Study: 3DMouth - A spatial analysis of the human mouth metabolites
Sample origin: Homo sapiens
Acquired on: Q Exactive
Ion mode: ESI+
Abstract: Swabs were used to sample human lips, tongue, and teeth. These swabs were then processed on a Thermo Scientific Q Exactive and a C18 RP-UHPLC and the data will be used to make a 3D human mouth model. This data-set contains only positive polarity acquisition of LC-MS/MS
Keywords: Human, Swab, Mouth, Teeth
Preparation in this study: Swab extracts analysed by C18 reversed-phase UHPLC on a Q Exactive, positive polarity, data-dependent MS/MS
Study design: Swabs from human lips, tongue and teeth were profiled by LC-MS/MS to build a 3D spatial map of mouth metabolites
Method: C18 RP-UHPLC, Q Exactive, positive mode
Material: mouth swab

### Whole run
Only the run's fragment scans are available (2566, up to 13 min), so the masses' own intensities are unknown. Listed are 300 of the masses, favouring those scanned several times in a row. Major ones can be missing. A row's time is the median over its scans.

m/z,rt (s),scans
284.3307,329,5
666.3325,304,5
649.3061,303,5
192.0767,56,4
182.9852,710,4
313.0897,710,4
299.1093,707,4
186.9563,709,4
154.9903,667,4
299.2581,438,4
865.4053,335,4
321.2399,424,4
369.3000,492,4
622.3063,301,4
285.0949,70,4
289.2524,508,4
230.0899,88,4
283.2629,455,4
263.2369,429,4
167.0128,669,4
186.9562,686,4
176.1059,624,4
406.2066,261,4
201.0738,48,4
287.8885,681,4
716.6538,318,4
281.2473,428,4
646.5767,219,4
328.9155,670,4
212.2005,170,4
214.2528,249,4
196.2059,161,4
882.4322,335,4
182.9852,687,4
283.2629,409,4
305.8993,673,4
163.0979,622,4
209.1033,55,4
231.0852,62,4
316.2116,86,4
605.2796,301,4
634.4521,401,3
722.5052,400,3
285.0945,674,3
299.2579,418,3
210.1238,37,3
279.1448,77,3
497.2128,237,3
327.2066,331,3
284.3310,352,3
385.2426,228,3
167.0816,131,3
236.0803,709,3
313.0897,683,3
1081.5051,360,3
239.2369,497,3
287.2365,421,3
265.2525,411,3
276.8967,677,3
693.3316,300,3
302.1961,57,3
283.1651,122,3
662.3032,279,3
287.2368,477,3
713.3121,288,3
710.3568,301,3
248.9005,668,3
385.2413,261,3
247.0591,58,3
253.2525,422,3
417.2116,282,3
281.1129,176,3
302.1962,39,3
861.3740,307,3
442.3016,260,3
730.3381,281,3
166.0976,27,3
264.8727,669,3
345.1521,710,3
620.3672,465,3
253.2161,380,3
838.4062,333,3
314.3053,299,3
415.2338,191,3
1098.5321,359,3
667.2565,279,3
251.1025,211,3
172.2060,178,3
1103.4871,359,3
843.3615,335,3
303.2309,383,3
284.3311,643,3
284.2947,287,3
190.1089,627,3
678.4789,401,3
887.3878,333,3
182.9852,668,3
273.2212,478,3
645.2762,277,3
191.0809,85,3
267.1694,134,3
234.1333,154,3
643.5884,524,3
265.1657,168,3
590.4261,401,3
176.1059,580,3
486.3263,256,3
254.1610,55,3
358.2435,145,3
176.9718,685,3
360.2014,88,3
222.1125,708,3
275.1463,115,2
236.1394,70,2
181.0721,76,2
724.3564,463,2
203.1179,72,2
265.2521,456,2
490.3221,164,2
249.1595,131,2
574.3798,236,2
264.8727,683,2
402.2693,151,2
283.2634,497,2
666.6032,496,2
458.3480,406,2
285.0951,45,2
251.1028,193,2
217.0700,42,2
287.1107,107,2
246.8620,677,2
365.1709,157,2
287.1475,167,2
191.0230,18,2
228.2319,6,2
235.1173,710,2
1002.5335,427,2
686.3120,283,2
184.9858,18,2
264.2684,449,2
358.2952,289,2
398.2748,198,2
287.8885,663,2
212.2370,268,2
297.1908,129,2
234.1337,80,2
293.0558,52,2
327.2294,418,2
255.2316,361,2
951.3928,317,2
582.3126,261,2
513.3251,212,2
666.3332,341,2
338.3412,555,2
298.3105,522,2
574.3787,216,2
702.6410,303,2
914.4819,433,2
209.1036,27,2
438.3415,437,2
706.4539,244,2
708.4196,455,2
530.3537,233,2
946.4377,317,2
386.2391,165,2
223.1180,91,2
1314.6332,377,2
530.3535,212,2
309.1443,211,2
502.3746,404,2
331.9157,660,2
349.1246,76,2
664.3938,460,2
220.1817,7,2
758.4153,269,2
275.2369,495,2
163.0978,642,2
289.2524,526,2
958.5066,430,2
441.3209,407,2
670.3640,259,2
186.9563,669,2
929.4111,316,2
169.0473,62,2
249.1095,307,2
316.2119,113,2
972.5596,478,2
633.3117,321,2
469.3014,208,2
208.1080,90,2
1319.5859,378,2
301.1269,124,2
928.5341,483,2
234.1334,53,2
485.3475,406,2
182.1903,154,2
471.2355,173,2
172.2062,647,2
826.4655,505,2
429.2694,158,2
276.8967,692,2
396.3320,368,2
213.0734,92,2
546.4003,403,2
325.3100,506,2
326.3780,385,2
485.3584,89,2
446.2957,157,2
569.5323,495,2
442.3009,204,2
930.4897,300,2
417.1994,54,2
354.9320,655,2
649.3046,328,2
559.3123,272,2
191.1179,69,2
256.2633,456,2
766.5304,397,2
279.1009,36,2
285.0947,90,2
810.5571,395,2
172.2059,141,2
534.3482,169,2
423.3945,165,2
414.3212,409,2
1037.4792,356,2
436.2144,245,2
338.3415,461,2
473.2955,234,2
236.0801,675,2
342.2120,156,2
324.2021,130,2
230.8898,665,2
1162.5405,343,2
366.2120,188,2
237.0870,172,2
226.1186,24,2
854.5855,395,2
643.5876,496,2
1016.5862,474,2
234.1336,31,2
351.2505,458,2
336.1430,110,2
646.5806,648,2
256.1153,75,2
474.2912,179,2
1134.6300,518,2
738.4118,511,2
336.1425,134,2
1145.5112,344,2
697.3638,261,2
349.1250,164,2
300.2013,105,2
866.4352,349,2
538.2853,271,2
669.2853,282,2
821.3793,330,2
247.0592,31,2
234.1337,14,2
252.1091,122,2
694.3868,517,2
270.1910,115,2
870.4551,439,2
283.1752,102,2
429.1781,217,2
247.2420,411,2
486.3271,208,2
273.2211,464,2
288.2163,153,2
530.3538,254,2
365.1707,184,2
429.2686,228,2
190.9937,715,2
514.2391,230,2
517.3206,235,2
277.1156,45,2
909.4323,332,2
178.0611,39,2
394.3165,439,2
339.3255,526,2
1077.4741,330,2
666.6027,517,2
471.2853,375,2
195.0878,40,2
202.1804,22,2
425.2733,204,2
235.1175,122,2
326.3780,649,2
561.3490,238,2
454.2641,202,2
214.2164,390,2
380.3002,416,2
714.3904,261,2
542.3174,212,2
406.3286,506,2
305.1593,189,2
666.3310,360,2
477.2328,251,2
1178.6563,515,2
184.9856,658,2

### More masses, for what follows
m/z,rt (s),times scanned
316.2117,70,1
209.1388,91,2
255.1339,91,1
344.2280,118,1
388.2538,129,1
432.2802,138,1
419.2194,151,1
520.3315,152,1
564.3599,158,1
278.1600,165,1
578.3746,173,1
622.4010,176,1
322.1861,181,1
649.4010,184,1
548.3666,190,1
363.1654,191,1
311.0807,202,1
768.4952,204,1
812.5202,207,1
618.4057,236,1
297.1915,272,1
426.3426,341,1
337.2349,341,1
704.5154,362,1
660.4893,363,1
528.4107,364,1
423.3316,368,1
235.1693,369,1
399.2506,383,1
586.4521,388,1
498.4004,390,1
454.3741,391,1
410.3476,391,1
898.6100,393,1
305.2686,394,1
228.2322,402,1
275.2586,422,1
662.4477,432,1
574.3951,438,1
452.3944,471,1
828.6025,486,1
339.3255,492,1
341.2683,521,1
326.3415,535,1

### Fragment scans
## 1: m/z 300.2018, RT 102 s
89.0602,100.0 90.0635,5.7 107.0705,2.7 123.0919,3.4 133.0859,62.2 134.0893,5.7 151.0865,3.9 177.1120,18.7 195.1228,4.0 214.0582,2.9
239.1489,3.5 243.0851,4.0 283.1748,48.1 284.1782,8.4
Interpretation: Best structure, with high confidence: Hexaethylene glycol, OCCOCCOCCOCCOCCOCCO (C12H26O7, [M+NH4]+).
Chance of each structure for C12H26O7 [M+NH4]+: Hexaethylene glycol, OCCOCCOCCOCCOCCOCCO, p=0.93; none of these, p=0.07
Annotated peaks: 89.0602 C4H9O2+ (*CCOCCO); 133.0859 C6H13O3+ (*CCOCCOCCO); 283.1748 C12H27O7+ (NH3 lost)

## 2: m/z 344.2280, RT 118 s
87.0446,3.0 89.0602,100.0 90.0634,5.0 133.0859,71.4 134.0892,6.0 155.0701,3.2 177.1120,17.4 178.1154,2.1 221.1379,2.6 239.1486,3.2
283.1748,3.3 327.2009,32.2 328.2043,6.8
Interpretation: Best structure, with high confidence: heptaethylene glycol, OCCOCCOCCOCCOCCOCCOCCO (C14H30O8, [M+NH4]+).
Chance of each structure for C14H30O8 [M+NH4]+: heptaethylene glycol, OCCOCCOCCOCCOCCOCCOCCO, p=0.96; none of these, p=0.04
Annotated peaks: 89.0602 C4H9O2+ (*CCOCCO); 133.0859 C6H13O3+ (*CCOCCOCCO); 177.1120 C8H17O4+ (*CCOCCOCCOCCO); 327.2009 C14H31O8+ (NH3 lost)

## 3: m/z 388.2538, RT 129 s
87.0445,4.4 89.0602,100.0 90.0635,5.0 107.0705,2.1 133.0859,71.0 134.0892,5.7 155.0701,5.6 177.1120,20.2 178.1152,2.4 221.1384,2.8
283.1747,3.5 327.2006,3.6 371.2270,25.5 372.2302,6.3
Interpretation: Likely Octaethylene glycol, OCCOCCOCCOCCOCCOCCOCCOCCO (C16H34O9, [M+NH4]+). Likely class: Organooxygen compounds.
Chance of each structure for C16H34O9 [M+NH4]+: Octaethylene glycol, OCCOCCOCCOCCOCCOCCOCCOCCO, p=0.90; none of these, p=0.10
Annotated peaks: 87.0445 C4H7O2+; 89.0602 C4H9O2+ (*CCOCCO); 133.0859 C6H13O3+ (*CCOCCOCCO); 177.1120 C8H17O4+ (*CCOCCOCCOCCO); 371.2270 C16H35O9+ (NH3 lost)

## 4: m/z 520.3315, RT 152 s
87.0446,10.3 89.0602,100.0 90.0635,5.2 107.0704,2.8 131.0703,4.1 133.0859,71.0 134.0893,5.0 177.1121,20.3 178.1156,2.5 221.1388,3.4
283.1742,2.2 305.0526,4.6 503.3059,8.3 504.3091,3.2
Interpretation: Level 2: undecaethylene glycol | C22H46O12 | [M+NH4]+ | OCCOCCOCCOCCOCCOCCOCCOCCOCCOCCOCCO.
Annotated peaks: 87.0446 C4H7O2+; 89.0602 C4H9O2+ (*CCOCCO); 131.0703 C6H11O3+; 133.0859 C6H13O3+ (*CCOCCOCCO); 177.1121 C8H17O4+ (*CCOCCOCCOCCO); 221.1388 C10H21O5+ (*CCOCCOCCOCCOCCO); 503.3059 C22H47O12+ (NH3 lost)

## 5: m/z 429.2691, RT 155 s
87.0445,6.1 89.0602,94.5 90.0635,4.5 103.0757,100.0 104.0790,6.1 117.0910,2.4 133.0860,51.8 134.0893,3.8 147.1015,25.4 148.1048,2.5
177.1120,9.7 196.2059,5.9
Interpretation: Likely nonaethylene glycol monomethyl ether, COCCOCCOCCOCCOCCOCCOCCOCCOCCO (C19H40O10, [M+H]+).
Chance of each structure for C19H40O10 [M+H]+: nonaethylene glycol monomethyl ether, COCCOCCOCCOCCOCCOCCOCCOCCOCCO, p=0.76; none of these, p=0.24
Annotated peaks: 87.0445 C4H7O2+; 89.0602 C4H9O2+; 103.0757 C5H11O2+ (*CCOCCOC); 133.0860 C6H13O3+; 147.1015 C7H15O3+ (*CCOCCOCCOC); 177.1120 C8H17O4+

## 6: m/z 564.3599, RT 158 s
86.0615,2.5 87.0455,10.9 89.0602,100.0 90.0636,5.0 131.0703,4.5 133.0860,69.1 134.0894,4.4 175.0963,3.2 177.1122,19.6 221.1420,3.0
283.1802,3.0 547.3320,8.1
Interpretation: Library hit: dodecaethylene glycol; C24H50O13; [M+NH4]+; OCCOCCOCCOCCOCCOCCOCCOCCOCCOCCOCCOCCO.
Annotated peaks: 89.0602 C4H9O2+ (*CCOCCO); 131.0703 C6H11O3+; 133.0860 C6H13O3+ (*CCOCCOCCO); 175.0963 C8H15O4+; 177.1122 C8H17O4+ (*CCOCCOCCOCCO); 547.3320 C24H51O13+ (NH3 lost)

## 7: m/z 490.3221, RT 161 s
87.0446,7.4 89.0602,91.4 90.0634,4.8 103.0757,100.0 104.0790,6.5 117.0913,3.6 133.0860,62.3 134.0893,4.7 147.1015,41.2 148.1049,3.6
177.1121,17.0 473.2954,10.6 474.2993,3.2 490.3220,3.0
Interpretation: Likely COCCOCCOCCOCCOCCOCCOCCOCCOCCOCCO (C21H44O11, [M+NH4]+). Likely class: Organooxygen compounds.
Chance of each structure for C21H44O11 [M+NH4]+: COCCOCCOCCOCCOCCOCCOCCOCCOCCOCCO, p=0.75; none of these, p=0.25
Annotated peaks: 87.0446 C4H7O2+; 89.0602 C4H9O2+; 103.0757 C5H11O2+ (*CCOCCOC); 133.0860 C6H13O3+; 147.1015 C7H15O3+ (*CCOCCOCCOC); 177.1121 C8H17O4+; 473.2954 C21H45O11+ (NH3 lost); 490.3220 C21H48NO11+ (precursor)

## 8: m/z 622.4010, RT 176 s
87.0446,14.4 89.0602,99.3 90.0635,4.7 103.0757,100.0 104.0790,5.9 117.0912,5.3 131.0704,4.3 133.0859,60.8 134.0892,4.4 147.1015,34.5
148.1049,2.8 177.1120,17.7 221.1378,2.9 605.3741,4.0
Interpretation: [M+NH4]+ of C27H56O14; best candidate, uncertain: COCCOCCOCCOCCOCCOCCOCCOCCOCCOCCOCCOCCOCCO.
Chance of each structure for C27H56O14 [M+NH4]+: COCCOCCOCCOCCOCCOCCOCCOCCOCCOCCOCCOCCOCCO, p=0.65; none of these, p=0.35
Annotated peaks: 87.0446 C4H7O2+; 89.0602 C4H9O2+; 103.0757 C5H11O2+; 117.0912 C6H13O2+; 131.0704 C6H11O3+; 133.0859 C6H13O3+; 147.1015 C7H15O3+; 177.1120 C8H17O4+; 605.3741 C27H57O14+ (NH3 lost)

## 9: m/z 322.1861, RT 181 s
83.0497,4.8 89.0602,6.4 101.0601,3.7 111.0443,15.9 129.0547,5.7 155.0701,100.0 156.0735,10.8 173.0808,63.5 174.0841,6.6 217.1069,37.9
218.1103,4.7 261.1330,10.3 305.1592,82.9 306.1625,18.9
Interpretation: [M+NH4]+ of C14H24O7; best candidate, uncertain: 1,4,7,10,13-pentaoxacyclononadecane-14,19-dione, O=C1CCCCC(=O)OCCOCCOCCOCCO1.
Chance of each structure for C14H24O7 [M+NH4]+: 1,4,7,10,13-pentaoxacyclononadecane-14,19-dione, O=C1CCCCC(=O)OCCOCCOCCOCCO1, p=0.52; none of these, p=0.48
Annotated peaks: 83.0497 C5H7O+; 89.0602 C4H9O2+; 111.0443 C6H7O2+; 129.0547 C6H9O3+ (C8H19NO4 lost); 173.0808 C8H13O4+ (C6H15NO3 lost); 217.1069 C10H17O5+ (C4H11NO2 lost); 261.1330 C12H21O6+ (C2H7NO lost); 305.1592 C14H25O7+ (NH3 lost)

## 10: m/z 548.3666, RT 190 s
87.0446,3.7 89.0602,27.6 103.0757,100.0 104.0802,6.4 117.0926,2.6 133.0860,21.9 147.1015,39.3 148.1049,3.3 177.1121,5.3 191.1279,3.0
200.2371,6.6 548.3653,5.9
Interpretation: [M+NH4]+ of C24H50O12; best candidate, uncertain: COCCOCCOCCOCCOCCOCCOCCOCCOCCOCCOCCOC. Likely class: Organooxygen compounds.
Chance of each structure for C24H50O12 [M+NH4]+: COCCOCCOCCOCCOCCOCCOCCOCCOCCOCCOCCOC, p=0.56; none of these, p=0.44
Annotated peaks: 89.0602 C4H9O2+; 103.0757 C5H11O2+; 133.0860 C6H13O3+; 147.1015 C7H15O3+; 177.1121 C8H17O4+; 200.2371 C13H30N+; 548.3653 C24H54NO12+ (precursor)

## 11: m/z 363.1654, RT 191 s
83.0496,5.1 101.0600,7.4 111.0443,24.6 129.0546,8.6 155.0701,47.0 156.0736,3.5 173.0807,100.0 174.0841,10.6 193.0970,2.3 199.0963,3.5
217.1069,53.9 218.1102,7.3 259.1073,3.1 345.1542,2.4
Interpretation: [M+H]+ of C16H26O9; best candidate, uncertain: O=C(O)CCCCC(=O)OCCOCCOC(=O)CCCCC(=O)O.
Chance of each structure for C16H26O9 [M+H]+: O=C(O)CCCCC(=O)OCCOCCOC(=O)CCCCC(=O)O, p=0.57; none of these, p=0.43
Annotated peaks: 83.0496 C5H7O+; 101.0600 C5H9O2+; 111.0443 C6H7O2+; 129.0546 C6H9O3+; 173.0807 C8H13O4+ (C8H14O5 lost); 217.1069 C10H17O5+ (C6H10O4 lost)

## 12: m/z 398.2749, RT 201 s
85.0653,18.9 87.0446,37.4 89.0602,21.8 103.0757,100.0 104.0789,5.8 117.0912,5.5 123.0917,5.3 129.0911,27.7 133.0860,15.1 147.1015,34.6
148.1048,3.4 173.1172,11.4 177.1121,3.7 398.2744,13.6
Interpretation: [M+NH4]+ of C18H36O8; best candidate, uncertain: C=CCOCCOCCOCCOCCOCCOCCOCCOC. Likely class: Organooxygen compounds.
Chance of each structure for C18H36O8 [M+NH4]+: C=CCOCCOCCOCCOCCOCCOCCOCCOC, p=0.69; none of these, p=0.31
Annotated peaks: 85.0653 C5H9O+; 87.0446 C4H7O2+; 89.0602 C4H9O2+; 103.0757 C5H11O2+; 117.0912 C6H13O2+; 129.0911 C7H13O2+; 133.0860 C6H13O3+; 147.1015 C7H15O3+; 173.1172 C9H17O3+; 398.2744 C18H40NO8+ (precursor)

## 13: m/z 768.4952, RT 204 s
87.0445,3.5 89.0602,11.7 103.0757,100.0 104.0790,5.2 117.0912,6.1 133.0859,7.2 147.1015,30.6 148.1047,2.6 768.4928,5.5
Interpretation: [M+NH4]+ of C34H70O17; best candidate, uncertain: COCCOCCOCCOCCOCCOCCOCCOCCOCCOCCOCCOCCOCCOCCOCCOCCOC.
Chance of each structure for C34H70O17 [M+NH4]+: COCCOCCOCCOCCOCCOCCOCCOCCOCCOCCOCCOCCOCCOCCOCCOCCOC, p=0.64; none of these, p=0.36
Annotated peaks: 89.0602 C4H9O2+; 103.0757 C5H11O2+; 117.0912 C6H13O2+; 133.0859 C6H13O3+; 147.1015 C7H15O3+; 768.4928 C34H74NO17+ (precursor)

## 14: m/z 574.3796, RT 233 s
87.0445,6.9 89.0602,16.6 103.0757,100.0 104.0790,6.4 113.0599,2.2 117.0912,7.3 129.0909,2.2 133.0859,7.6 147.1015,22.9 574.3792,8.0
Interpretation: [M+NH4]+ of C26H52O12; best candidate, uncertain: C=CCOCCOCCOCCOCCOCCOCCOCCOCCOCCOCCOCCOC. Likely class: Organooxygen compounds.
Chance of each structure for C26H52O12 [M+NH4]+: C=CCOCCOCCOCCOCCOCCOCCOCCOCCOCCOCCOCCOC, p=0.50; COCCOCCOCCOCCOCCOCCOCCOCCOCCOCCOC1CCCCO1, p=0.06; COCCOCCOCCOCCOCCOCCOCCOCCOCCOCCC(=O)OC(C)(C)C, p=0.05; none of these, p=0.39
Annotated peaks: 87.0445 C4H7O2+; 89.0602 C4H9O2+; 103.0757 C5H11O2+; 117.0912 C6H13O2+; 133.0859 C6H13O3+; 147.1015 C7H15O3+; 574.3792 C26H56NO12+ (precursor)

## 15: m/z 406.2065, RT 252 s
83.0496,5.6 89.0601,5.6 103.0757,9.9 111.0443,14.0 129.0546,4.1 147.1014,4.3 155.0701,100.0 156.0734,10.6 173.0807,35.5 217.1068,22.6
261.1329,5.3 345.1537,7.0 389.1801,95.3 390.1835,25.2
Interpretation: Tentatively 1,4,7,14,17-pentaoxacyclotricosane-8,13,18,23-tetrone, O=C1CCCCC(=O)OCCOC(=O)CCCCC(=O)OCCOCCO1 or a related isomer (C18H28O9, [M+NH4]+).
Chance of each structure for C18H28O9 [M+NH4]+: 1,4,7,14,17-pentaoxacyclotricosane-8,13,18,23-tetrone, O=C1CCCCC(=O)OCCOC(=O)CCCCC(=O)OCCOCCO1, p=0.36; none of these, p=0.64
Annotated peaks: 83.0496 C5H7O+; 89.0601 C4H9O2+; 103.0757 C5H11O2+; 111.0443 C6H7O2+; 129.0546 C6H9O3+; 147.1014 C7H15O3+; 173.0807 C8H13O4+; 217.1068 C10H17O5+ (C8H15NO4 lost); 261.1329 C12H21O6+ (C6H11NO3 lost); 345.1537 C16H25O8+ (C2H7NO lost); 389.1801 C18H29O9+ (NH3 lost)

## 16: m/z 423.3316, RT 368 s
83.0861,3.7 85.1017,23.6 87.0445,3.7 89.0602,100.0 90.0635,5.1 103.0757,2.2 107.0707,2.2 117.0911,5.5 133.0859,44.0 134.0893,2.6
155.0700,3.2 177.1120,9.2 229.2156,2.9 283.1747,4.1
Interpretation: Tentatively CCCCCCCCCCOCCOCCOCCOCCOCCOCCO or a related isomer (C22H46O7, [M+H]+).
Annotated peaks: 85.1017 C6H13+; 89.0602 C4H9O2+; 117.0911 C6H13O2+; 133.0859 C6H13O3+; 177.1120 C8H17O4+; 283.1747 C12H27O7+ (C10H20 lost)

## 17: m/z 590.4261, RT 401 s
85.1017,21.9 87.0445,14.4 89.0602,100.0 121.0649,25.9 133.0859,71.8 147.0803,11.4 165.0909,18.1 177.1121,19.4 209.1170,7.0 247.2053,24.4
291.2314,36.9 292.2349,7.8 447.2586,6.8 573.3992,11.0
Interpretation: Tentatively CCCCCCCCCc1ccc(OCCOCCOCCOCCOCCOCCOCCOCCO)cc1 or a related isomer (C31H56O9, [M+NH4]+).
Chance of each structure for C31H56O9 [M+NH4]+: CCCCCCCCCc1ccc(OCCOCCOCCOCCOCCOCCOCCOCCO)cc1, p=0.30; CCCCCCC(C)(C)c1ccc(OCCOCCOCCOCCOCCOCCOCCOCCO)cc1, p=0.20; none of these, p=0.50
Annotated peaks: 85.1017 C6H13+; 87.0445 C4H7O2+; 121.0649 C8H9O+; 147.0803 C10H11O+; 165.0909 C10H13O2+; 209.1170 C12H17O3+; 247.2053 C17H27O+; 291.2314 C19H31O2+; 447.2586 C22H39O9+ (C9H21N lost); 573.3992 C31H57O9+ (NH3 lost)

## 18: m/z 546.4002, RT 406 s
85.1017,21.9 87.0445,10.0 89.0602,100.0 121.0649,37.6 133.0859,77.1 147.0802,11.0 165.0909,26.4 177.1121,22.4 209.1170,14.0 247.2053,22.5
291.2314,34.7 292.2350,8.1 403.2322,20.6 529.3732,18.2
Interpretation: Tentatively CCCCCCCCCc1ccc(OCCOCCOCCOCCOCCOCCOCCO)cc1 or a related isomer (C29H52O8, [M+NH4]+). Likely class: Benzene and substituted derivatives.
Chance of each structure for C29H52O8 [M+NH4]+: CCCCCCCCCc1ccc(OCCOCCOCCOCCOCCOCCOCCO)cc1, p=0.22; CCCCCCC(C)(C)c1ccc(OCCOCCOCCOCCOCCOCCOCCO)cc1, p=0.18; none of these, p=0.60
Annotated peaks: 85.1017 C6H13+; 87.0445 C4H7O2+; 121.0649 C8H9O+; 147.0802 C10H11O+; 165.0909 C10H13O2+; 209.1170 C12H17O3+; 247.2053 C17H27O+; 291.2314 C19H31O2+; 403.2322 C20H35O8+ (C9H21N lost); 529.3732 C29H53O8+ (NH3 lost)

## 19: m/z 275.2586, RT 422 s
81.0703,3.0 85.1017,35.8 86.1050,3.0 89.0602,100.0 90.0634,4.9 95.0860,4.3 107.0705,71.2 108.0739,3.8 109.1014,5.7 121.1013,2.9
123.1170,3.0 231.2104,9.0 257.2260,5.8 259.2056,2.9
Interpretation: Likely 2-(2-dodecoxyethoxy)ethanol, CCCCCCCCCCCCOCCOCCO or a close isomer (C16H34O3, [M+H]+).
Annotated peaks: 85.1017 C6H13+ (C10H22O3 lost); 95.0860 C7H11+; 107.0705 C4H11O3+ (C12H24 lost); 109.1014 C8H13+

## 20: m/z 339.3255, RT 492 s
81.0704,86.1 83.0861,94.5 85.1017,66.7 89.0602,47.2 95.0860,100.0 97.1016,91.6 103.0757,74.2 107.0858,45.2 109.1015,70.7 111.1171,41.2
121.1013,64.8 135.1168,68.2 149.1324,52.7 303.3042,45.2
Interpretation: A weak lead: FA 18:1 ester of butanol, C22H42O2, [M+H]+.
Annotated peaks: 81.0704 C6H9+; 83.0861 C6H11+; 85.1017 C6H13+; 95.0860 C7H11+; 97.1016 C7H13+; 103.0757 C5H11O2+; 107.0858 C8H11+; 109.1015 C8H13+; 111.1171 C8H15+; 121.1013 C9H13+; 135.1168 C10H15+; 149.1324 C11H17+; 303.3042 C22H39+ (2 H2O lost)

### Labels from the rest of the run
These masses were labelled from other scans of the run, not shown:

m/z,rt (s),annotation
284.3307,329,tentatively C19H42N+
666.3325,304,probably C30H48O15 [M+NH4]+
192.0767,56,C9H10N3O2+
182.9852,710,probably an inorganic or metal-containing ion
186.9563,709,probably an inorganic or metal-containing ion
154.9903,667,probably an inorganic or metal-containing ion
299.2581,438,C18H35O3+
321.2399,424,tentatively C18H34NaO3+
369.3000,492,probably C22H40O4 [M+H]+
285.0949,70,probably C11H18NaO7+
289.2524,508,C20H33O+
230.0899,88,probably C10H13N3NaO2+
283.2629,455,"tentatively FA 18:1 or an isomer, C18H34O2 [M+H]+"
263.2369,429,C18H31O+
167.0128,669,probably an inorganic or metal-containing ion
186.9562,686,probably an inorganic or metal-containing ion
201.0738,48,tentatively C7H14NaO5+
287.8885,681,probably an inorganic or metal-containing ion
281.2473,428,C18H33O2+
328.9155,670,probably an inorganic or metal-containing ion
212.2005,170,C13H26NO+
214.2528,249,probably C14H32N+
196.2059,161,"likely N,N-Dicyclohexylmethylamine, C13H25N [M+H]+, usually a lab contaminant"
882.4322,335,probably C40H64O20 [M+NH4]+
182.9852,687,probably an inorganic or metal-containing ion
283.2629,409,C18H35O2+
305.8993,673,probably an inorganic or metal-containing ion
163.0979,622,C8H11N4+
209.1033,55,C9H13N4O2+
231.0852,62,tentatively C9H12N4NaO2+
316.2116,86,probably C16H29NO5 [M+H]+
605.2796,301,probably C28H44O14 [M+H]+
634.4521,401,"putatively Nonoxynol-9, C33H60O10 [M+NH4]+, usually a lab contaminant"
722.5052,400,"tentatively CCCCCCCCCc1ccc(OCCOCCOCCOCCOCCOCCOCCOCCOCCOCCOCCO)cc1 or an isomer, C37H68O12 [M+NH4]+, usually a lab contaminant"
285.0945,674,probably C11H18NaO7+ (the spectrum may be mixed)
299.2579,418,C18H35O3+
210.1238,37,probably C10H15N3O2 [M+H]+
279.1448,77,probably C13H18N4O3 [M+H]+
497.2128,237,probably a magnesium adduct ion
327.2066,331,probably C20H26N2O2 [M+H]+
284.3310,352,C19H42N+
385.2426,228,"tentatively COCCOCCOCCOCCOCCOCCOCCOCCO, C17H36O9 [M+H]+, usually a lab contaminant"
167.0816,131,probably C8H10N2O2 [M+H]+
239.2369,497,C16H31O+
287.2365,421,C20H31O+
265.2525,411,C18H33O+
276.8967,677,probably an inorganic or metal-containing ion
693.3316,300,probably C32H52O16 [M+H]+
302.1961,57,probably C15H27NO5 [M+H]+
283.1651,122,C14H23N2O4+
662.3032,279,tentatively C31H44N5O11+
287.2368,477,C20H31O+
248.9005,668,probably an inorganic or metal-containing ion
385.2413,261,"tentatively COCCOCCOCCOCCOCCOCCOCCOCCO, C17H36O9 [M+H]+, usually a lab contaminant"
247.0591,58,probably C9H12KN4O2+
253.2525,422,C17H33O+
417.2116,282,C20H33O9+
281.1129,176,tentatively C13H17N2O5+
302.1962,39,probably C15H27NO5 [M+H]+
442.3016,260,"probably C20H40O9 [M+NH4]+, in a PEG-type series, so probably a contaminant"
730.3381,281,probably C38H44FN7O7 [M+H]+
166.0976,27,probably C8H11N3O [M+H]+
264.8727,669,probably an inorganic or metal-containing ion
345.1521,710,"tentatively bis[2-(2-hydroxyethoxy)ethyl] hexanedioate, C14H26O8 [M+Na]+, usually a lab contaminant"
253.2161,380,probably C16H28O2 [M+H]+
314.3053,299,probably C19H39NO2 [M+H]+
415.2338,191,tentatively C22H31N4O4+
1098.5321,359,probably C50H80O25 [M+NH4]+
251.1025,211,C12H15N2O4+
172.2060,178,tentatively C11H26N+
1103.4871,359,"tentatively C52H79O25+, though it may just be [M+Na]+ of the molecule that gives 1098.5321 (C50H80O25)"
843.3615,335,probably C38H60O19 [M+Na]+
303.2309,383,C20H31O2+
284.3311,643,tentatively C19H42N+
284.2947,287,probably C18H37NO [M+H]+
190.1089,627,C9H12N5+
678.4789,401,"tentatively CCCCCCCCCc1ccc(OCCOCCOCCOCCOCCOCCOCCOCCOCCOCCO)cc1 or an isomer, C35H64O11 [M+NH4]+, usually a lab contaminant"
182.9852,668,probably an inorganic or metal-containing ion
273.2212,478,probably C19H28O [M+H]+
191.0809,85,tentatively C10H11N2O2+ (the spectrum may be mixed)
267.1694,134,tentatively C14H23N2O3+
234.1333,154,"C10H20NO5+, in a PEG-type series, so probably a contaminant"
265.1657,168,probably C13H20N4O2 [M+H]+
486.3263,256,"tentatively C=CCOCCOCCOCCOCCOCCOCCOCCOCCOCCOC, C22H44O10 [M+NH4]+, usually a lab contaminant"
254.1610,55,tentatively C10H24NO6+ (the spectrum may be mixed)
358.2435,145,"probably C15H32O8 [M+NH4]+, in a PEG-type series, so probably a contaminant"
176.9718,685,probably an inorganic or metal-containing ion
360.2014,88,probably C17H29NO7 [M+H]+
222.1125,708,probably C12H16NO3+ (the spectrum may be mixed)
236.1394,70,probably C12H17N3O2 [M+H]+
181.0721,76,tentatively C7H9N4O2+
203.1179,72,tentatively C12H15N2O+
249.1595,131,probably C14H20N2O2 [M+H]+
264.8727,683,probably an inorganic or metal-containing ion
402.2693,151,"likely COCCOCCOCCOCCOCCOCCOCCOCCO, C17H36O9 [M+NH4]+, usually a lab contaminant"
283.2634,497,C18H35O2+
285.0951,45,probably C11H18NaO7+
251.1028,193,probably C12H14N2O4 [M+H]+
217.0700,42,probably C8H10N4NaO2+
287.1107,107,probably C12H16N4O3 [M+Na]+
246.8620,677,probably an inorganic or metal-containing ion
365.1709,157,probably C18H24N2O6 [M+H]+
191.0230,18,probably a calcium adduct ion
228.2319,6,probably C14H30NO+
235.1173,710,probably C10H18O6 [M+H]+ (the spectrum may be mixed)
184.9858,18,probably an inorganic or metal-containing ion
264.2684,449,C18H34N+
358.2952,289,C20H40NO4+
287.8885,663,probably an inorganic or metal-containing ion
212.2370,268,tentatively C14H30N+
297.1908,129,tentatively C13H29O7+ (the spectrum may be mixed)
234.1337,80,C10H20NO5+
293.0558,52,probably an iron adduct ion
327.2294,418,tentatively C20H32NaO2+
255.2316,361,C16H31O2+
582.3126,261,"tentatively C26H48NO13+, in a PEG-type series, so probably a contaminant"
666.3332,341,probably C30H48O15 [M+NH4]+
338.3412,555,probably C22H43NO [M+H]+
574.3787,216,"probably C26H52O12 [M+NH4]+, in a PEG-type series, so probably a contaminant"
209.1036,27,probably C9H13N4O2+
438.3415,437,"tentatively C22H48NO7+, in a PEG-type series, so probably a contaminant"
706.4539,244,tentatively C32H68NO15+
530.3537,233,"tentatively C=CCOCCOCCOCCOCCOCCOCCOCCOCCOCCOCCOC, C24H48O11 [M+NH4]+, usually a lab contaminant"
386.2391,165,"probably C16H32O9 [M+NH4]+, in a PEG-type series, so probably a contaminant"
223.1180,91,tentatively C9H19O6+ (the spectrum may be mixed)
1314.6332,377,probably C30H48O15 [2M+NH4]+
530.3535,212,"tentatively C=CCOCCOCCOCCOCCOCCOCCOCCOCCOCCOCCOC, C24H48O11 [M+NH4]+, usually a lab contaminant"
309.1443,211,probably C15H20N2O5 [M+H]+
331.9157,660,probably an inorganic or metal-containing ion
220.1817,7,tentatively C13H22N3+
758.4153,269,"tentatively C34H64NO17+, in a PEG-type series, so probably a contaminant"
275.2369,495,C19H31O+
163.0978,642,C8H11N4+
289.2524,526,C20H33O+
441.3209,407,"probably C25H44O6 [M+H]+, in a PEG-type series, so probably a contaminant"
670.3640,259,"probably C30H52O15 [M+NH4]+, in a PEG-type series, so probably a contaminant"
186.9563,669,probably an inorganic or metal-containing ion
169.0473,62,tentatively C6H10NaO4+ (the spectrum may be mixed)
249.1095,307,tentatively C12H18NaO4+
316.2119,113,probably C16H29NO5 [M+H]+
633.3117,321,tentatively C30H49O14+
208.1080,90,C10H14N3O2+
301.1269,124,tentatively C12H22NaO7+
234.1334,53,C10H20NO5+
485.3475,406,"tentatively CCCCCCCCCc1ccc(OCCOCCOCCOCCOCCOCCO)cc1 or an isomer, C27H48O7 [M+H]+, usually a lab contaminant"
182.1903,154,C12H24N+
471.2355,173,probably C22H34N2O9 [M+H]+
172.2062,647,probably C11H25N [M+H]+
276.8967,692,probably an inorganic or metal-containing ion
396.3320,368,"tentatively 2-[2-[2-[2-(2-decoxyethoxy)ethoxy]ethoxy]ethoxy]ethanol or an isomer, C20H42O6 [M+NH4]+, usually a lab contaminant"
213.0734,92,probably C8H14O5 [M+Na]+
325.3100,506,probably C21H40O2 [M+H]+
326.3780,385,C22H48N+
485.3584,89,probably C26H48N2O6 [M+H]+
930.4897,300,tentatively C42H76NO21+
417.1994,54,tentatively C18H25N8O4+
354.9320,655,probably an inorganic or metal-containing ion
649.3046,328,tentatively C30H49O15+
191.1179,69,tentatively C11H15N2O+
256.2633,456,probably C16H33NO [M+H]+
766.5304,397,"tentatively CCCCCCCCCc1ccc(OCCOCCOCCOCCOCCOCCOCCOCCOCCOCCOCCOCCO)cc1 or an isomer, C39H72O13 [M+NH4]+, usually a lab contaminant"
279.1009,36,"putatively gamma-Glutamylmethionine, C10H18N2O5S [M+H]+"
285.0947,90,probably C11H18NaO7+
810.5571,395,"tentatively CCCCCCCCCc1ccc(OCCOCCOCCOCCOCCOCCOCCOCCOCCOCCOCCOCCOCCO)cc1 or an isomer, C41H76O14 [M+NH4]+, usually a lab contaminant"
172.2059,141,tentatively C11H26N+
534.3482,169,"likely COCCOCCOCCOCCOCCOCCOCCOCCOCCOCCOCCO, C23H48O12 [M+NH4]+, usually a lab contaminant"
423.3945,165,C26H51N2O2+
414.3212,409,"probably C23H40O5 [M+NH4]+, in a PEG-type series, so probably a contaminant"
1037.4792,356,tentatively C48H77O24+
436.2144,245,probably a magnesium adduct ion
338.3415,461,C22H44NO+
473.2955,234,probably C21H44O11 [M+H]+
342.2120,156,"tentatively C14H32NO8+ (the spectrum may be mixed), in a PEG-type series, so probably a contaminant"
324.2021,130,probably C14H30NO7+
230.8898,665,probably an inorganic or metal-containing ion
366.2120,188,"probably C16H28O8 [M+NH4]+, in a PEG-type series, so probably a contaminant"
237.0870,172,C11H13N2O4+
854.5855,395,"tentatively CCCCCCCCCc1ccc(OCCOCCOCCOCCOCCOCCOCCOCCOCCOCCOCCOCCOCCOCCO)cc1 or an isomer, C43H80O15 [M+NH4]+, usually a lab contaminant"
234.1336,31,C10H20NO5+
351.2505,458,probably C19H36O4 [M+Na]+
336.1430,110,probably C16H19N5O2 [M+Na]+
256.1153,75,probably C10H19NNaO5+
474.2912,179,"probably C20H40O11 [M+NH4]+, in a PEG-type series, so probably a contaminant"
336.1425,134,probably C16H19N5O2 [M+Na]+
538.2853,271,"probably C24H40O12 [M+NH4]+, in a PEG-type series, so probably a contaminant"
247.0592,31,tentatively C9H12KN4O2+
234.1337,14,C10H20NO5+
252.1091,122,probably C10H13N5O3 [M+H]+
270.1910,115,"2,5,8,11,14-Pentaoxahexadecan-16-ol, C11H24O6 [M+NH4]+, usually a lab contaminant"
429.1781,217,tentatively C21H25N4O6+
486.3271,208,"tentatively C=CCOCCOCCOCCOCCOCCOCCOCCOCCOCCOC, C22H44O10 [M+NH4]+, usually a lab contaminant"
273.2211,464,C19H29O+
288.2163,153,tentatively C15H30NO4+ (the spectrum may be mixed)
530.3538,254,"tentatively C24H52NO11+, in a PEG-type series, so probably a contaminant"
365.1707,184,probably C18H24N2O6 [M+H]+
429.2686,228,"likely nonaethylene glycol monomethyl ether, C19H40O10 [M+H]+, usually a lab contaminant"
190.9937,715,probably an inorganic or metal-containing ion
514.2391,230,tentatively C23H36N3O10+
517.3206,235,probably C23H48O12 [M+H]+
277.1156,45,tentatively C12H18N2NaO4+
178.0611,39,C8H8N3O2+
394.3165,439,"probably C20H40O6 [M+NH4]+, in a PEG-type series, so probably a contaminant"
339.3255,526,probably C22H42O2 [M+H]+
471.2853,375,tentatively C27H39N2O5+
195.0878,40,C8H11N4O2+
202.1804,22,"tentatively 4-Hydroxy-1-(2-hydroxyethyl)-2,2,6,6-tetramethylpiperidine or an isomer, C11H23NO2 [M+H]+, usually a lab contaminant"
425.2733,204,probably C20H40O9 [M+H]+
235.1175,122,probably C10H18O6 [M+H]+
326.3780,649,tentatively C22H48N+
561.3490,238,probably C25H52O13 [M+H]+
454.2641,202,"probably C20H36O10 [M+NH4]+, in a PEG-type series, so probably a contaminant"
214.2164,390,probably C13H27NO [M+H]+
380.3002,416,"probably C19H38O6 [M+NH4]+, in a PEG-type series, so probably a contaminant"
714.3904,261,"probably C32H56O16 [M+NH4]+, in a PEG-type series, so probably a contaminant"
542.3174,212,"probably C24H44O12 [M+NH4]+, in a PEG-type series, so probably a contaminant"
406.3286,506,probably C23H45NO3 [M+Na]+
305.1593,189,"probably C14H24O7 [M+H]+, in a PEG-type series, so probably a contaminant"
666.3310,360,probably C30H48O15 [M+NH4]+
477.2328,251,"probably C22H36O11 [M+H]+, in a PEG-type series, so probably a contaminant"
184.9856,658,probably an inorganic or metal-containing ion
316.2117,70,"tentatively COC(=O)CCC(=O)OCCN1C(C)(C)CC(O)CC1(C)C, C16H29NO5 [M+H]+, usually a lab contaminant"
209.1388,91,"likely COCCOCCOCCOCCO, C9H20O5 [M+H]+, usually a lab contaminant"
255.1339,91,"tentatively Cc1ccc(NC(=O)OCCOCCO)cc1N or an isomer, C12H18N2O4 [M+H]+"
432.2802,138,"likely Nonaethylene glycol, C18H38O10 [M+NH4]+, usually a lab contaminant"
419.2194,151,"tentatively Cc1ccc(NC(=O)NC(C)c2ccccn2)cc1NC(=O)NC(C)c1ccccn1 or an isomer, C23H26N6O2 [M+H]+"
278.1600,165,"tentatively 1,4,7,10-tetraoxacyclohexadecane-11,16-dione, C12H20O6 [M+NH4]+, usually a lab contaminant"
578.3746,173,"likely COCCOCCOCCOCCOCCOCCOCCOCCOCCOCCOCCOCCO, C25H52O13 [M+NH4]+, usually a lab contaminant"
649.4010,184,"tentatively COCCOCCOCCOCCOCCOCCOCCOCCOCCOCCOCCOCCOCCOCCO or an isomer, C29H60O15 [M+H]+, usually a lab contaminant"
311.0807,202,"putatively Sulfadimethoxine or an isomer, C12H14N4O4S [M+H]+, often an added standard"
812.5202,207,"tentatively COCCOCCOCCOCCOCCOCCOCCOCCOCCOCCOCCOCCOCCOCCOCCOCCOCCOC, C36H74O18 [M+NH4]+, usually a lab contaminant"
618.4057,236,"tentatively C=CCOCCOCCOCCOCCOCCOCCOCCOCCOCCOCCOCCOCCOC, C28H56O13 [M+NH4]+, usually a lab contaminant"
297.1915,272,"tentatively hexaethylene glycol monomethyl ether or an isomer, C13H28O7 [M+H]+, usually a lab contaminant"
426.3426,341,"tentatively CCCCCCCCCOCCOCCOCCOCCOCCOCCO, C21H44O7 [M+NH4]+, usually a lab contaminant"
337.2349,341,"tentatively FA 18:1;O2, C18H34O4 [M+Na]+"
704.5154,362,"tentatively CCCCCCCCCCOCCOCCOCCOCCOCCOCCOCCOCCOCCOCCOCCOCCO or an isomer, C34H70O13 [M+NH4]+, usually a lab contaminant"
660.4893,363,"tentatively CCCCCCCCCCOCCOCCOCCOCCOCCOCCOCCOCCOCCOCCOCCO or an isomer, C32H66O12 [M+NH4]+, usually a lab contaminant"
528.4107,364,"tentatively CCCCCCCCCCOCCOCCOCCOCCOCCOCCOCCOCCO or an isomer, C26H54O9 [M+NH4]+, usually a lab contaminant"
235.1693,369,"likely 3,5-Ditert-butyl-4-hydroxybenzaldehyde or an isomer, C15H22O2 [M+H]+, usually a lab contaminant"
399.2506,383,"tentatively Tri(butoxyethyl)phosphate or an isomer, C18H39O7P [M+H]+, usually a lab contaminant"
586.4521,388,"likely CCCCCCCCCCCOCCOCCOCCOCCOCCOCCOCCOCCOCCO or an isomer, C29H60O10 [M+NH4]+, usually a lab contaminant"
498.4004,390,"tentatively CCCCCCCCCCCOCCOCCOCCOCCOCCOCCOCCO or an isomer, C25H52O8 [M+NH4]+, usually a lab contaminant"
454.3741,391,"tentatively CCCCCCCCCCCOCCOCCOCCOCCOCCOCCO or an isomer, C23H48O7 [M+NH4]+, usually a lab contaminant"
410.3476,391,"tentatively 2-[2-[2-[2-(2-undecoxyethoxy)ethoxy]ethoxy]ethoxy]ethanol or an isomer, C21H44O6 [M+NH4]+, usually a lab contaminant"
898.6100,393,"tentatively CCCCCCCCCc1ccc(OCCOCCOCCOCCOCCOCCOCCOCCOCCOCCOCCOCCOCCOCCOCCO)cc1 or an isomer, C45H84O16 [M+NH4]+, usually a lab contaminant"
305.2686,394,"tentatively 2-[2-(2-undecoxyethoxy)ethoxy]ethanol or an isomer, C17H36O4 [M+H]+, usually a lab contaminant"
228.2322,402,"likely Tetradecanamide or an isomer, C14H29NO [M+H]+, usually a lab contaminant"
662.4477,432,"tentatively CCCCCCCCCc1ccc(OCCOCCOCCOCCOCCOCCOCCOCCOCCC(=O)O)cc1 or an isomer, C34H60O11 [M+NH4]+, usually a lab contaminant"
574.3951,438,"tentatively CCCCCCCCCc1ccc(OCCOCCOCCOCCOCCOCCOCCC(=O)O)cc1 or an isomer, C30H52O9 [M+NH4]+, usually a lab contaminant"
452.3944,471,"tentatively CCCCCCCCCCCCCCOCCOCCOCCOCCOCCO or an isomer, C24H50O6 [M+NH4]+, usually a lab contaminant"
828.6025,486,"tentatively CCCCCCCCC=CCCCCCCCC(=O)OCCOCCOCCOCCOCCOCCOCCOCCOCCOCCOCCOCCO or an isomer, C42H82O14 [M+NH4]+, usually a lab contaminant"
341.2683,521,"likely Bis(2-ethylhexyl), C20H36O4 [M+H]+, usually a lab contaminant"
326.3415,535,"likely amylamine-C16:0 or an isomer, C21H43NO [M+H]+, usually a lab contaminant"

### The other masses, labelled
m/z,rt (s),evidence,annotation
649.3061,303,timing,probably [M+H]+ of the molecule that gives 666.3325 (C30H48O15)
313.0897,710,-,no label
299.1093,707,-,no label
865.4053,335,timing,probably [M+H]+ of the molecule that gives 882.4322 (C40H64O20)
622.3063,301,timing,probably [M+NH4]+ of the molecule that gives 605.2796 (C28H44O14)
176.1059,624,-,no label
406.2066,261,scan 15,"tentatively 1,4,7,14,17-pentaoxacyclotricosane-8,13,18,23-tetrone or an isomer, C18H28O9 [M+NH4]+, usually a lab contaminant"
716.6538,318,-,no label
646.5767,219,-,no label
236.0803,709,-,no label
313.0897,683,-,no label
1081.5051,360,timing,probably [M+H]+ of the molecule that gives 1098.5321 (C50H80O25)
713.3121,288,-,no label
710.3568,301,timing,probably [M+NH4]+ of the molecule that gives 693.3316 (C32H52O16)
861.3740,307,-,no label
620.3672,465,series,"probably a PEG-type polymer or detergent, in a series 44.026 Da apart in neutral mass"
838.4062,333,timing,probably [M+NH4]+ of the molecule that gives 843.3615 (C38H60O19)
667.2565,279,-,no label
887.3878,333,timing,probably [M+Na]+ of the molecule that gives 882.4322 (C40H64O20)
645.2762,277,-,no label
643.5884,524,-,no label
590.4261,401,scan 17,"tentatively CCCCCCCCCc1ccc(OCCOCCOCCOCCOCCOCCOCCOCCO)cc1 or an isomer, C31H56O9 [M+NH4]+, usually a lab contaminant"
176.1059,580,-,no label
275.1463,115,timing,"probably [M+Na]+ of the molecule that gives 270.1910 (2,5,8,11,14-Pentaoxahexadecan-16-ol), usually a lab contaminant"
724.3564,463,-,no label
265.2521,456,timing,probably [M+H-H2O]+ of the molecule that gives 283.2629 (tentatively FA 18:1 or an isomer)
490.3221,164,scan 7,"likely COCCOCCOCCOCCOCCOCCOCCOCCOCCOCCO, C21H44O11 [M+NH4]+, usually a lab contaminant"
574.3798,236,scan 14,"tentatively C=CCOCCOCCOCCOCCOCCOCCOCCOCCOCCOCCOCCOC, C26H52O12 [M+NH4]+, usually a lab contaminant"
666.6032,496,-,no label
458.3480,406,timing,"probably [M+NH4]+ of the molecule that gives 441.3209 (C25H44O6), in a PEG-type series, so probably a contaminant"
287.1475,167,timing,probably [M+Na]+ of the molecule that gives 265.1657 (C13H20N4O2)
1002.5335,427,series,"probably a PEG-type polymer or detergent, in a series 44.026 Da apart in neutral mass"
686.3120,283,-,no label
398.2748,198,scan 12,"tentatively C=CCOCCOCCOCCOCCOCCOCCOCCOC, C18H36O8 [M+NH4]+, usually a lab contaminant"
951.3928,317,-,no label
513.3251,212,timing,"probably [M+H]+ of the molecule that gives 530.3535 (tentatively C=CCOCCOCCOCCOCCOCCOCCOCCOCCOCCOCCOC), usually a lab contaminant"
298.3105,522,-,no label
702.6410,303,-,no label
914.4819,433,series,"probably a PEG-type polymer or detergent, in a series 44.026 Da apart in neutral mass"
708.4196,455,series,"probably a PEG-type polymer or detergent, in a series 44.026 Da apart in neutral mass"
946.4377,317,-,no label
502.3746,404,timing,"probably [M+NH4]+ of the molecule that gives 485.3475 (tentatively CCCCCCCCCc1ccc(OCCOCCOCCOCCOCCOCCO)cc1 or an isomer), usually a lab contaminant"
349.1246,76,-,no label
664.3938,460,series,"probably a PEG-type polymer or detergent, in a series 44.026 Da apart in neutral mass"
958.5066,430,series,"probably a PEG-type polymer or detergent, in a series 44.026 Da apart in neutral mass"
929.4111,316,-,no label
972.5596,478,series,"probably a PEG-type polymer or detergent, in a series 44.026 Da apart in neutral mass"
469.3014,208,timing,"probably [M+H]+ of the molecule that gives 486.3271 (tentatively C=CCOCCOCCOCCOCCOCCOCCOCCOCCOCCOC), usually a lab contaminant"
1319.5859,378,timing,probably [2M+Na]+ of the molecule that gives 1314.6332 (C30H48O15)
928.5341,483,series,"probably a PEG-type polymer or detergent, in a series 44.026 Da apart in neutral mass"
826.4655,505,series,"probably a PEG-type polymer or detergent, in a series 44.026 Da apart in neutral mass"
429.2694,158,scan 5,"likely nonaethylene glycol monomethyl ether, C19H40O10 [M+H]+, usually a lab contaminant"
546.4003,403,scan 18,"tentatively CCCCCCCCCc1ccc(OCCOCCOCCOCCOCCOCCOCCO)cc1 or an isomer, C29H52O8 [M+NH4]+, usually a lab contaminant"
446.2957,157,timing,"probably [M+NH4]+ of the molecule that gives 429.2694 (likely nonaethylene glycol monomethyl ether), usually a lab contaminant"
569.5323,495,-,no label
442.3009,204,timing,probably [M+NH4]+ of the molecule that gives 425.2733 (C20H40O9)
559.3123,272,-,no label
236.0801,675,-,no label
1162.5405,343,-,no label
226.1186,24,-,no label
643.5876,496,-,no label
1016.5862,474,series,"probably a PEG-type polymer or detergent, in a series 44.026 Da apart in neutral mass"
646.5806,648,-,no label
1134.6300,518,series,"probably a PEG-type polymer or detergent, in a series 44.026 Da apart in neutral mass"
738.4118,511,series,"probably a PEG-type polymer or detergent, in a series 44.026 Da apart in neutral mass"
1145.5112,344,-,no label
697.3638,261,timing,"probably [M+H]+ of the molecule that gives 714.3904 (C32H56O16), in a PEG-type series, so probably a contaminant"
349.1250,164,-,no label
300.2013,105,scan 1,"Hexaethylene glycol, C12H26O7 [M+NH4]+, usually a lab contaminant"
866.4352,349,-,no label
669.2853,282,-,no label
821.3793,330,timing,probably [M+H]+ of the molecule that gives 843.3615 (C38H60O19)
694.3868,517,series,"probably a PEG-type polymer or detergent, in a series 44.026 Da apart in neutral mass"
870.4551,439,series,"probably a PEG-type polymer or detergent, in a series 44.026 Da apart in neutral mass"
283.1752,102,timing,"probably [M+H]+ of the molecule that gives 300.2013 (Hexaethylene glycol), usually a lab contaminant"
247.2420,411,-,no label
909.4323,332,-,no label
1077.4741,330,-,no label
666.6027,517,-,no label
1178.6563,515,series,"probably a PEG-type polymer or detergent, in a series 44.026 Da apart in neutral mass"
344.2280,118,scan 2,"heptaethylene glycol, C14H30O8 [M+NH4]+, usually a lab contaminant"
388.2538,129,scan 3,"likely Octaethylene glycol, C16H34O9 [M+NH4]+, usually a lab contaminant"
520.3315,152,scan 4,"putatively undecaethylene glycol, C22H46O12 [M+NH4]+, usually a lab contaminant"
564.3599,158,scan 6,"putatively dodecaethylene glycol, C24H50O13 [M+NH4]+, usually a lab contaminant"
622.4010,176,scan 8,"tentatively COCCOCCOCCOCCOCCOCCOCCOCCOCCOCCOCCOCCOCCO, C27H56O14 [M+NH4]+, usually a lab contaminant"
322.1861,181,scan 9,"tentatively 1,4,7,10,13-pentaoxacyclononadecane-14,19-dione, C14H24O7 [M+NH4]+, usually a lab contaminant"
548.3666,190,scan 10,"tentatively COCCOCCOCCOCCOCCOCCOCCOCCOCCOCCOCCOC, C24H50O12 [M+NH4]+, usually a lab contaminant"
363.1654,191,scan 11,"tentatively O=C(O)CCCCC(=O)OCCOCCOC(=O)CCCCC(=O)O, C16H26O9 [M+H]+, usually a lab contaminant"
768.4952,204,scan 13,"tentatively COCCOCCOCCOCCOCCOCCOCCOCCOCCOCCOCCOCCOCCOCCOCCOCCOC, C34H70O17 [M+NH4]+, usually a lab contaminant"
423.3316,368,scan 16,"tentatively CCCCCCCCCCOCCOCCOCCOCCOCCOCCO or an isomer, C22H46O7 [M+H]+, usually a lab contaminant"
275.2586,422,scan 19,"likely 2-(2-dodecoxyethoxy)ethanol or an isomer, C16H34O3 [M+H]+, usually a lab contaminant"
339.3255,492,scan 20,"tentatively FA 18:1 ester of butanol, C22H42O2 [M+H]+"

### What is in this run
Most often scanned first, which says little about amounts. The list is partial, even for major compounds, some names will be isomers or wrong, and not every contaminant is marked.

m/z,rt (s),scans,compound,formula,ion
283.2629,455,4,tentatively FA 18:1 or an isomer,C18H34O2,[M+H]+
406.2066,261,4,"tentatively 1,4,7,14,17-pentaoxacyclotricosane-8,13,18,23-tetrone or an isomer, usually a lab contaminant",C18H28O9,[M+NH4]+
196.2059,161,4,"likely N,N-Dicyclohexylmethylamine, usually a lab contaminant",C13H25N,[M+H]+
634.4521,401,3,"putatively Nonoxynol-9, usually a lab contaminant",C33H60O10,[M+NH4]+
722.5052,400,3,"tentatively CCCCCCCCCc1ccc(OCCOCCOCCOCCOCCOCCOCCOCCOCCOCCOCCO)cc1 or an isomer, usually a lab contaminant",C37H68O12,[M+NH4]+
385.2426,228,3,"tentatively COCCOCCOCCOCCOCCOCCOCCOCCO, usually a lab contaminant",C17H36O9,[M+H]+
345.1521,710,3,"tentatively bis[2-(2-hydroxyethoxy)ethyl] hexanedioate, usually a lab contaminant",C14H26O8,[M+Na]+
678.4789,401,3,"tentatively CCCCCCCCCc1ccc(OCCOCCOCCOCCOCCOCCOCCOCCOCCOCCO)cc1 or an isomer, usually a lab contaminant",C35H64O11,[M+NH4]+
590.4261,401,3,"tentatively CCCCCCCCCc1ccc(OCCOCCOCCOCCOCCOCCOCCOCCO)cc1 or an isomer, usually a lab contaminant",C31H56O9,[M+NH4]+
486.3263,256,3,"tentatively C=CCOCCOCCOCCOCCOCCOCCOCCOCCOCCOC, usually a lab contaminant",C22H44O10,[M+NH4]+
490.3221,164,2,"likely COCCOCCOCCOCCOCCOCCOCCOCCOCCOCCO, usually a lab contaminant",C21H44O11,[M+NH4]+
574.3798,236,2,"tentatively C=CCOCCOCCOCCOCCOCCOCCOCCOCCOCCOCCOCCOC, usually a lab contaminant",C26H52O12,[M+NH4]+
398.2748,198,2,"tentatively C=CCOCCOCCOCCOCCOCCOCCOCCOC, usually a lab contaminant",C18H36O8,[M+NH4]+
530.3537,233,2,"tentatively C=CCOCCOCCOCCOCCOCCOCCOCCOCCOCCOCCOC, usually a lab contaminant",C24H48O11,[M+NH4]+
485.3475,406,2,"tentatively CCCCCCCCCc1ccc(OCCOCCOCCOCCOCCOCCO)cc1 or an isomer, usually a lab contaminant",C27H48O7,[M+H]+
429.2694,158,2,"likely nonaethylene glycol monomethyl ether, usually a lab contaminant",C19H40O10,[M+H]+
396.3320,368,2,"tentatively 2-[2-[2-[2-(2-decoxyethoxy)ethoxy]ethoxy]ethoxy]ethanol or an isomer, usually a lab contaminant",C20H42O6,[M+NH4]+
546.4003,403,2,"tentatively CCCCCCCCCc1ccc(OCCOCCOCCOCCOCCOCCOCCO)cc1 or an isomer, usually a lab contaminant",C29H52O8,[M+NH4]+
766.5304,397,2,"tentatively CCCCCCCCCc1ccc(OCCOCCOCCOCCOCCOCCOCCOCCOCCOCCOCCOCCO)cc1 or an isomer, usually a lab contaminant",C39H72O13,[M+NH4]+
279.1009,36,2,putatively gamma-Glutamylmethionine,C10H18N2O5S,[M+H]+
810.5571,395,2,"tentatively CCCCCCCCCc1ccc(OCCOCCOCCOCCOCCOCCOCCOCCOCCOCCOCCOCCOCCO)cc1 or an isomer, usually a lab contaminant",C41H76O14,[M+NH4]+
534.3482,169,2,"likely COCCOCCOCCOCCOCCOCCOCCOCCOCCOCCOCCO, usually a lab contaminant",C23H48O12,[M+NH4]+
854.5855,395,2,"tentatively CCCCCCCCCc1ccc(OCCOCCOCCOCCOCCOCCOCCOCCOCCOCCOCCOCCOCCOCCO)cc1 or an isomer, usually a lab contaminant",C43H80O15,[M+NH4]+
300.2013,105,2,"Hexaethylene glycol, usually a lab contaminant",C12H26O7,[M+NH4]+
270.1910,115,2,"2,5,8,11,14-Pentaoxahexadecan-16-ol, usually a lab contaminant",C11H24O6,[M+NH4]+
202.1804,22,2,"tentatively 4-Hydroxy-1-(2-hydroxyethyl)-2,2,6,6-tetramethylpiperidine or an isomer, usually a lab contaminant",C11H23NO2,[M+H]+
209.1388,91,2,"likely COCCOCCOCCOCCO, usually a lab contaminant",C9H20O5,[M+H]+
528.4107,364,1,"tentatively CCCCCCCCCCOCCOCCOCCOCCOCCOCCOCCOCCO or an isomer, usually a lab contaminant",C26H54O9,[M+NH4]+
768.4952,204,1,"tentatively COCCOCCOCCOCCOCCOCCOCCOCCOCCOCCOCCOCCOCCOCCOCCOCCOC, usually a lab contaminant",C34H70O17,[M+NH4]+
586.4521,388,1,"likely CCCCCCCCCCCOCCOCCOCCOCCOCCOCCOCCOCCOCCO or an isomer, usually a lab contaminant",C29H60O10,[M+NH4]+
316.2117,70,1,"tentatively COC(=O)CCC(=O)OCCN1C(C)(C)CC(O)CC1(C)C, usually a lab contaminant",C16H29NO5,[M+H]+
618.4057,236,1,"tentatively C=CCOCCOCCOCCOCCOCCOCCOCCOCCOCCOCCOCCOCCOC, usually a lab contaminant",C28H56O13,[M+NH4]+
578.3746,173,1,"likely COCCOCCOCCOCCOCCOCCOCCOCCOCCOCCOCCOCCO, usually a lab contaminant",C25H52O13,[M+NH4]+
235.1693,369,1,"likely 3,5-Ditert-butyl-4-hydroxybenzaldehyde or an isomer, usually a lab contaminant",C15H22O2,[M+H]+
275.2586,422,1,"likely 2-(2-dodecoxyethoxy)ethanol or an isomer, usually a lab contaminant",C16H34O3,[M+H]+
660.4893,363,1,"tentatively CCCCCCCCCCOCCOCCOCCOCCOCCOCCOCCOCCOCCOCCOCCO or an isomer, usually a lab contaminant",C32H66O12,[M+NH4]+
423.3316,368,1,"tentatively CCCCCCCCCCOCCOCCOCCOCCOCCOCCO or an isomer, usually a lab contaminant",C22H46O7,[M+H]+
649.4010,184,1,"tentatively COCCOCCOCCOCCOCCOCCOCCOCCOCCOCCOCCOCCOCCOCCO or an isomer, usually a lab contaminant",C29H60O15,[M+H]+
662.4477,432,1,"tentatively CCCCCCCCCc1ccc(OCCOCCOCCOCCOCCOCCOCCOCCOCCC(=O)O)cc1 or an isomer, usually a lab contaminant",C34H60O11,[M+NH4]+
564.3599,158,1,"putatively dodecaethylene glycol, usually a lab contaminant",C24H50O13,[M+NH4]+
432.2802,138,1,"likely Nonaethylene glycol, usually a lab contaminant",C18H38O10,[M+NH4]+
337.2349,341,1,tentatively FA 18:1;O2,C18H34O4,[M+Na]+
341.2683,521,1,"likely Bis(2-ethylhexyl), usually a lab contaminant",C20H36O4,[M+H]+
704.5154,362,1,"tentatively CCCCCCCCCCOCCOCCOCCOCCOCCOCCOCCOCCOCCOCCOCCOCCO or an isomer, usually a lab contaminant",C34H70O13,[M+NH4]+
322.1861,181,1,"tentatively 1,4,7,10,13-pentaoxacyclononadecane-14,19-dione, usually a lab contaminant",C14H24O7,[M+NH4]+
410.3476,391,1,"tentatively 2-[2-[2-[2-(2-undecoxyethoxy)ethoxy]ethoxy]ethoxy]ethanol or an isomer, usually a lab contaminant",C21H44O6,[M+NH4]+
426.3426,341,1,"tentatively CCCCCCCCCOCCOCCOCCOCCOCCOCCO, usually a lab contaminant",C21H44O7,[M+NH4]+
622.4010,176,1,"tentatively COCCOCCOCCOCCOCCOCCOCCOCCOCCOCCOCCOCCOCCO, usually a lab contaminant",C27H56O14,[M+NH4]+
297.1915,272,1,"tentatively hexaethylene glycol monomethyl ether or an isomer, usually a lab contaminant",C13H28O7,[M+H]+
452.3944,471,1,"tentatively CCCCCCCCCCCCCCOCCOCCOCCOCCOCCO or an isomer, usually a lab contaminant",C24H50O6,[M+NH4]+
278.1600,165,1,"tentatively 1,4,7,10-tetraoxacyclohexadecane-11,16-dione, usually a lab contaminant",C12H20O6,[M+NH4]+
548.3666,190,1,"tentatively COCCOCCOCCOCCOCCOCCOCCOCCOCCOCCOCCOC, usually a lab contaminant",C24H50O12,[M+NH4]+
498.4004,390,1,"tentatively CCCCCCCCCCCOCCOCCOCCOCCOCCOCCOCCO or an isomer, usually a lab contaminant",C25H52O8,[M+NH4]+
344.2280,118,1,"heptaethylene glycol, usually a lab contaminant",C14H30O8,[M+NH4]+
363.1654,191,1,"tentatively O=C(O)CCCCC(=O)OCCOCCOC(=O)CCCCC(=O)O, usually a lab contaminant",C16H26O9,[M+H]+
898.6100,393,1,"tentatively CCCCCCCCCc1ccc(OCCOCCOCCOCCOCCOCCOCCOCCOCCOCCOCCOCCOCCOCCOCCO)cc1 or an isomer, usually a lab contaminant",C45H84O16,[M+NH4]+
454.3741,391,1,"tentatively CCCCCCCCCCCOCCOCCOCCOCCOCCOCCO or an isomer, usually a lab contaminant",C23H48O7,[M+NH4]+
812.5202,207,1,"tentatively COCCOCCOCCOCCOCCOCCOCCOCCOCCOCCOCCOCCOCCOCCOCCOCCOCCOC, usually a lab contaminant",C36H74O18,[M+NH4]+
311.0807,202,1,"putatively Sulfadimethoxine or an isomer, often an added standard",C12H14N4O4S,[M+H]+
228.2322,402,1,"likely Tetradecanamide or an isomer, usually a lab contaminant",C14H29NO,[M+H]+
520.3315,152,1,"putatively undecaethylene glycol, usually a lab contaminant",C22H46O12,[M+NH4]+
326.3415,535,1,"likely amylamine-C16:0 or an isomer, usually a lab contaminant",C21H43NO,[M+H]+
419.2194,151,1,tentatively Cc1ccc(NC(=O)NC(C)c2ccccn2)cc1NC(=O)NC(C)c1ccccn1 or an isomer,C23H26N6O2,[M+H]+
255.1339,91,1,tentatively Cc1ccc(NC(=O)OCCOCCO)cc1N or an isomer,C12H18N2O4,[M+H]+
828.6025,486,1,"tentatively CCCCCCCCC=CCCCCCCCC(=O)OCCOCCOCCOCCOCCOCCOCCOCCOCCOCCOCCOCCO or an isomer, usually a lab contaminant",C42H82O14,[M+NH4]+
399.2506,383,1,"tentatively Tri(butoxyethyl)phosphate or an isomer, usually a lab contaminant",C18H39O7P,[M+H]+
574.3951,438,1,"tentatively CCCCCCCCCc1ccc(OCCOCCOCCOCCOCCOCCOCCC(=O)O)cc1 or an isomer, usually a lab contaminant",C30H52O9,[M+NH4]+
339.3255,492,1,tentatively FA 18:1 ester of butanol,C22H42O2,[M+H]+
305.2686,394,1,"tentatively 2-[2-(2-undecoxyethoxy)ethoxy]ethanol or an isomer, usually a lab contaminant",C17H36O4,[M+H]+
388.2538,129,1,"likely Octaethylene glycol, usually a lab contaminant",C16H34O9,[M+NH4]+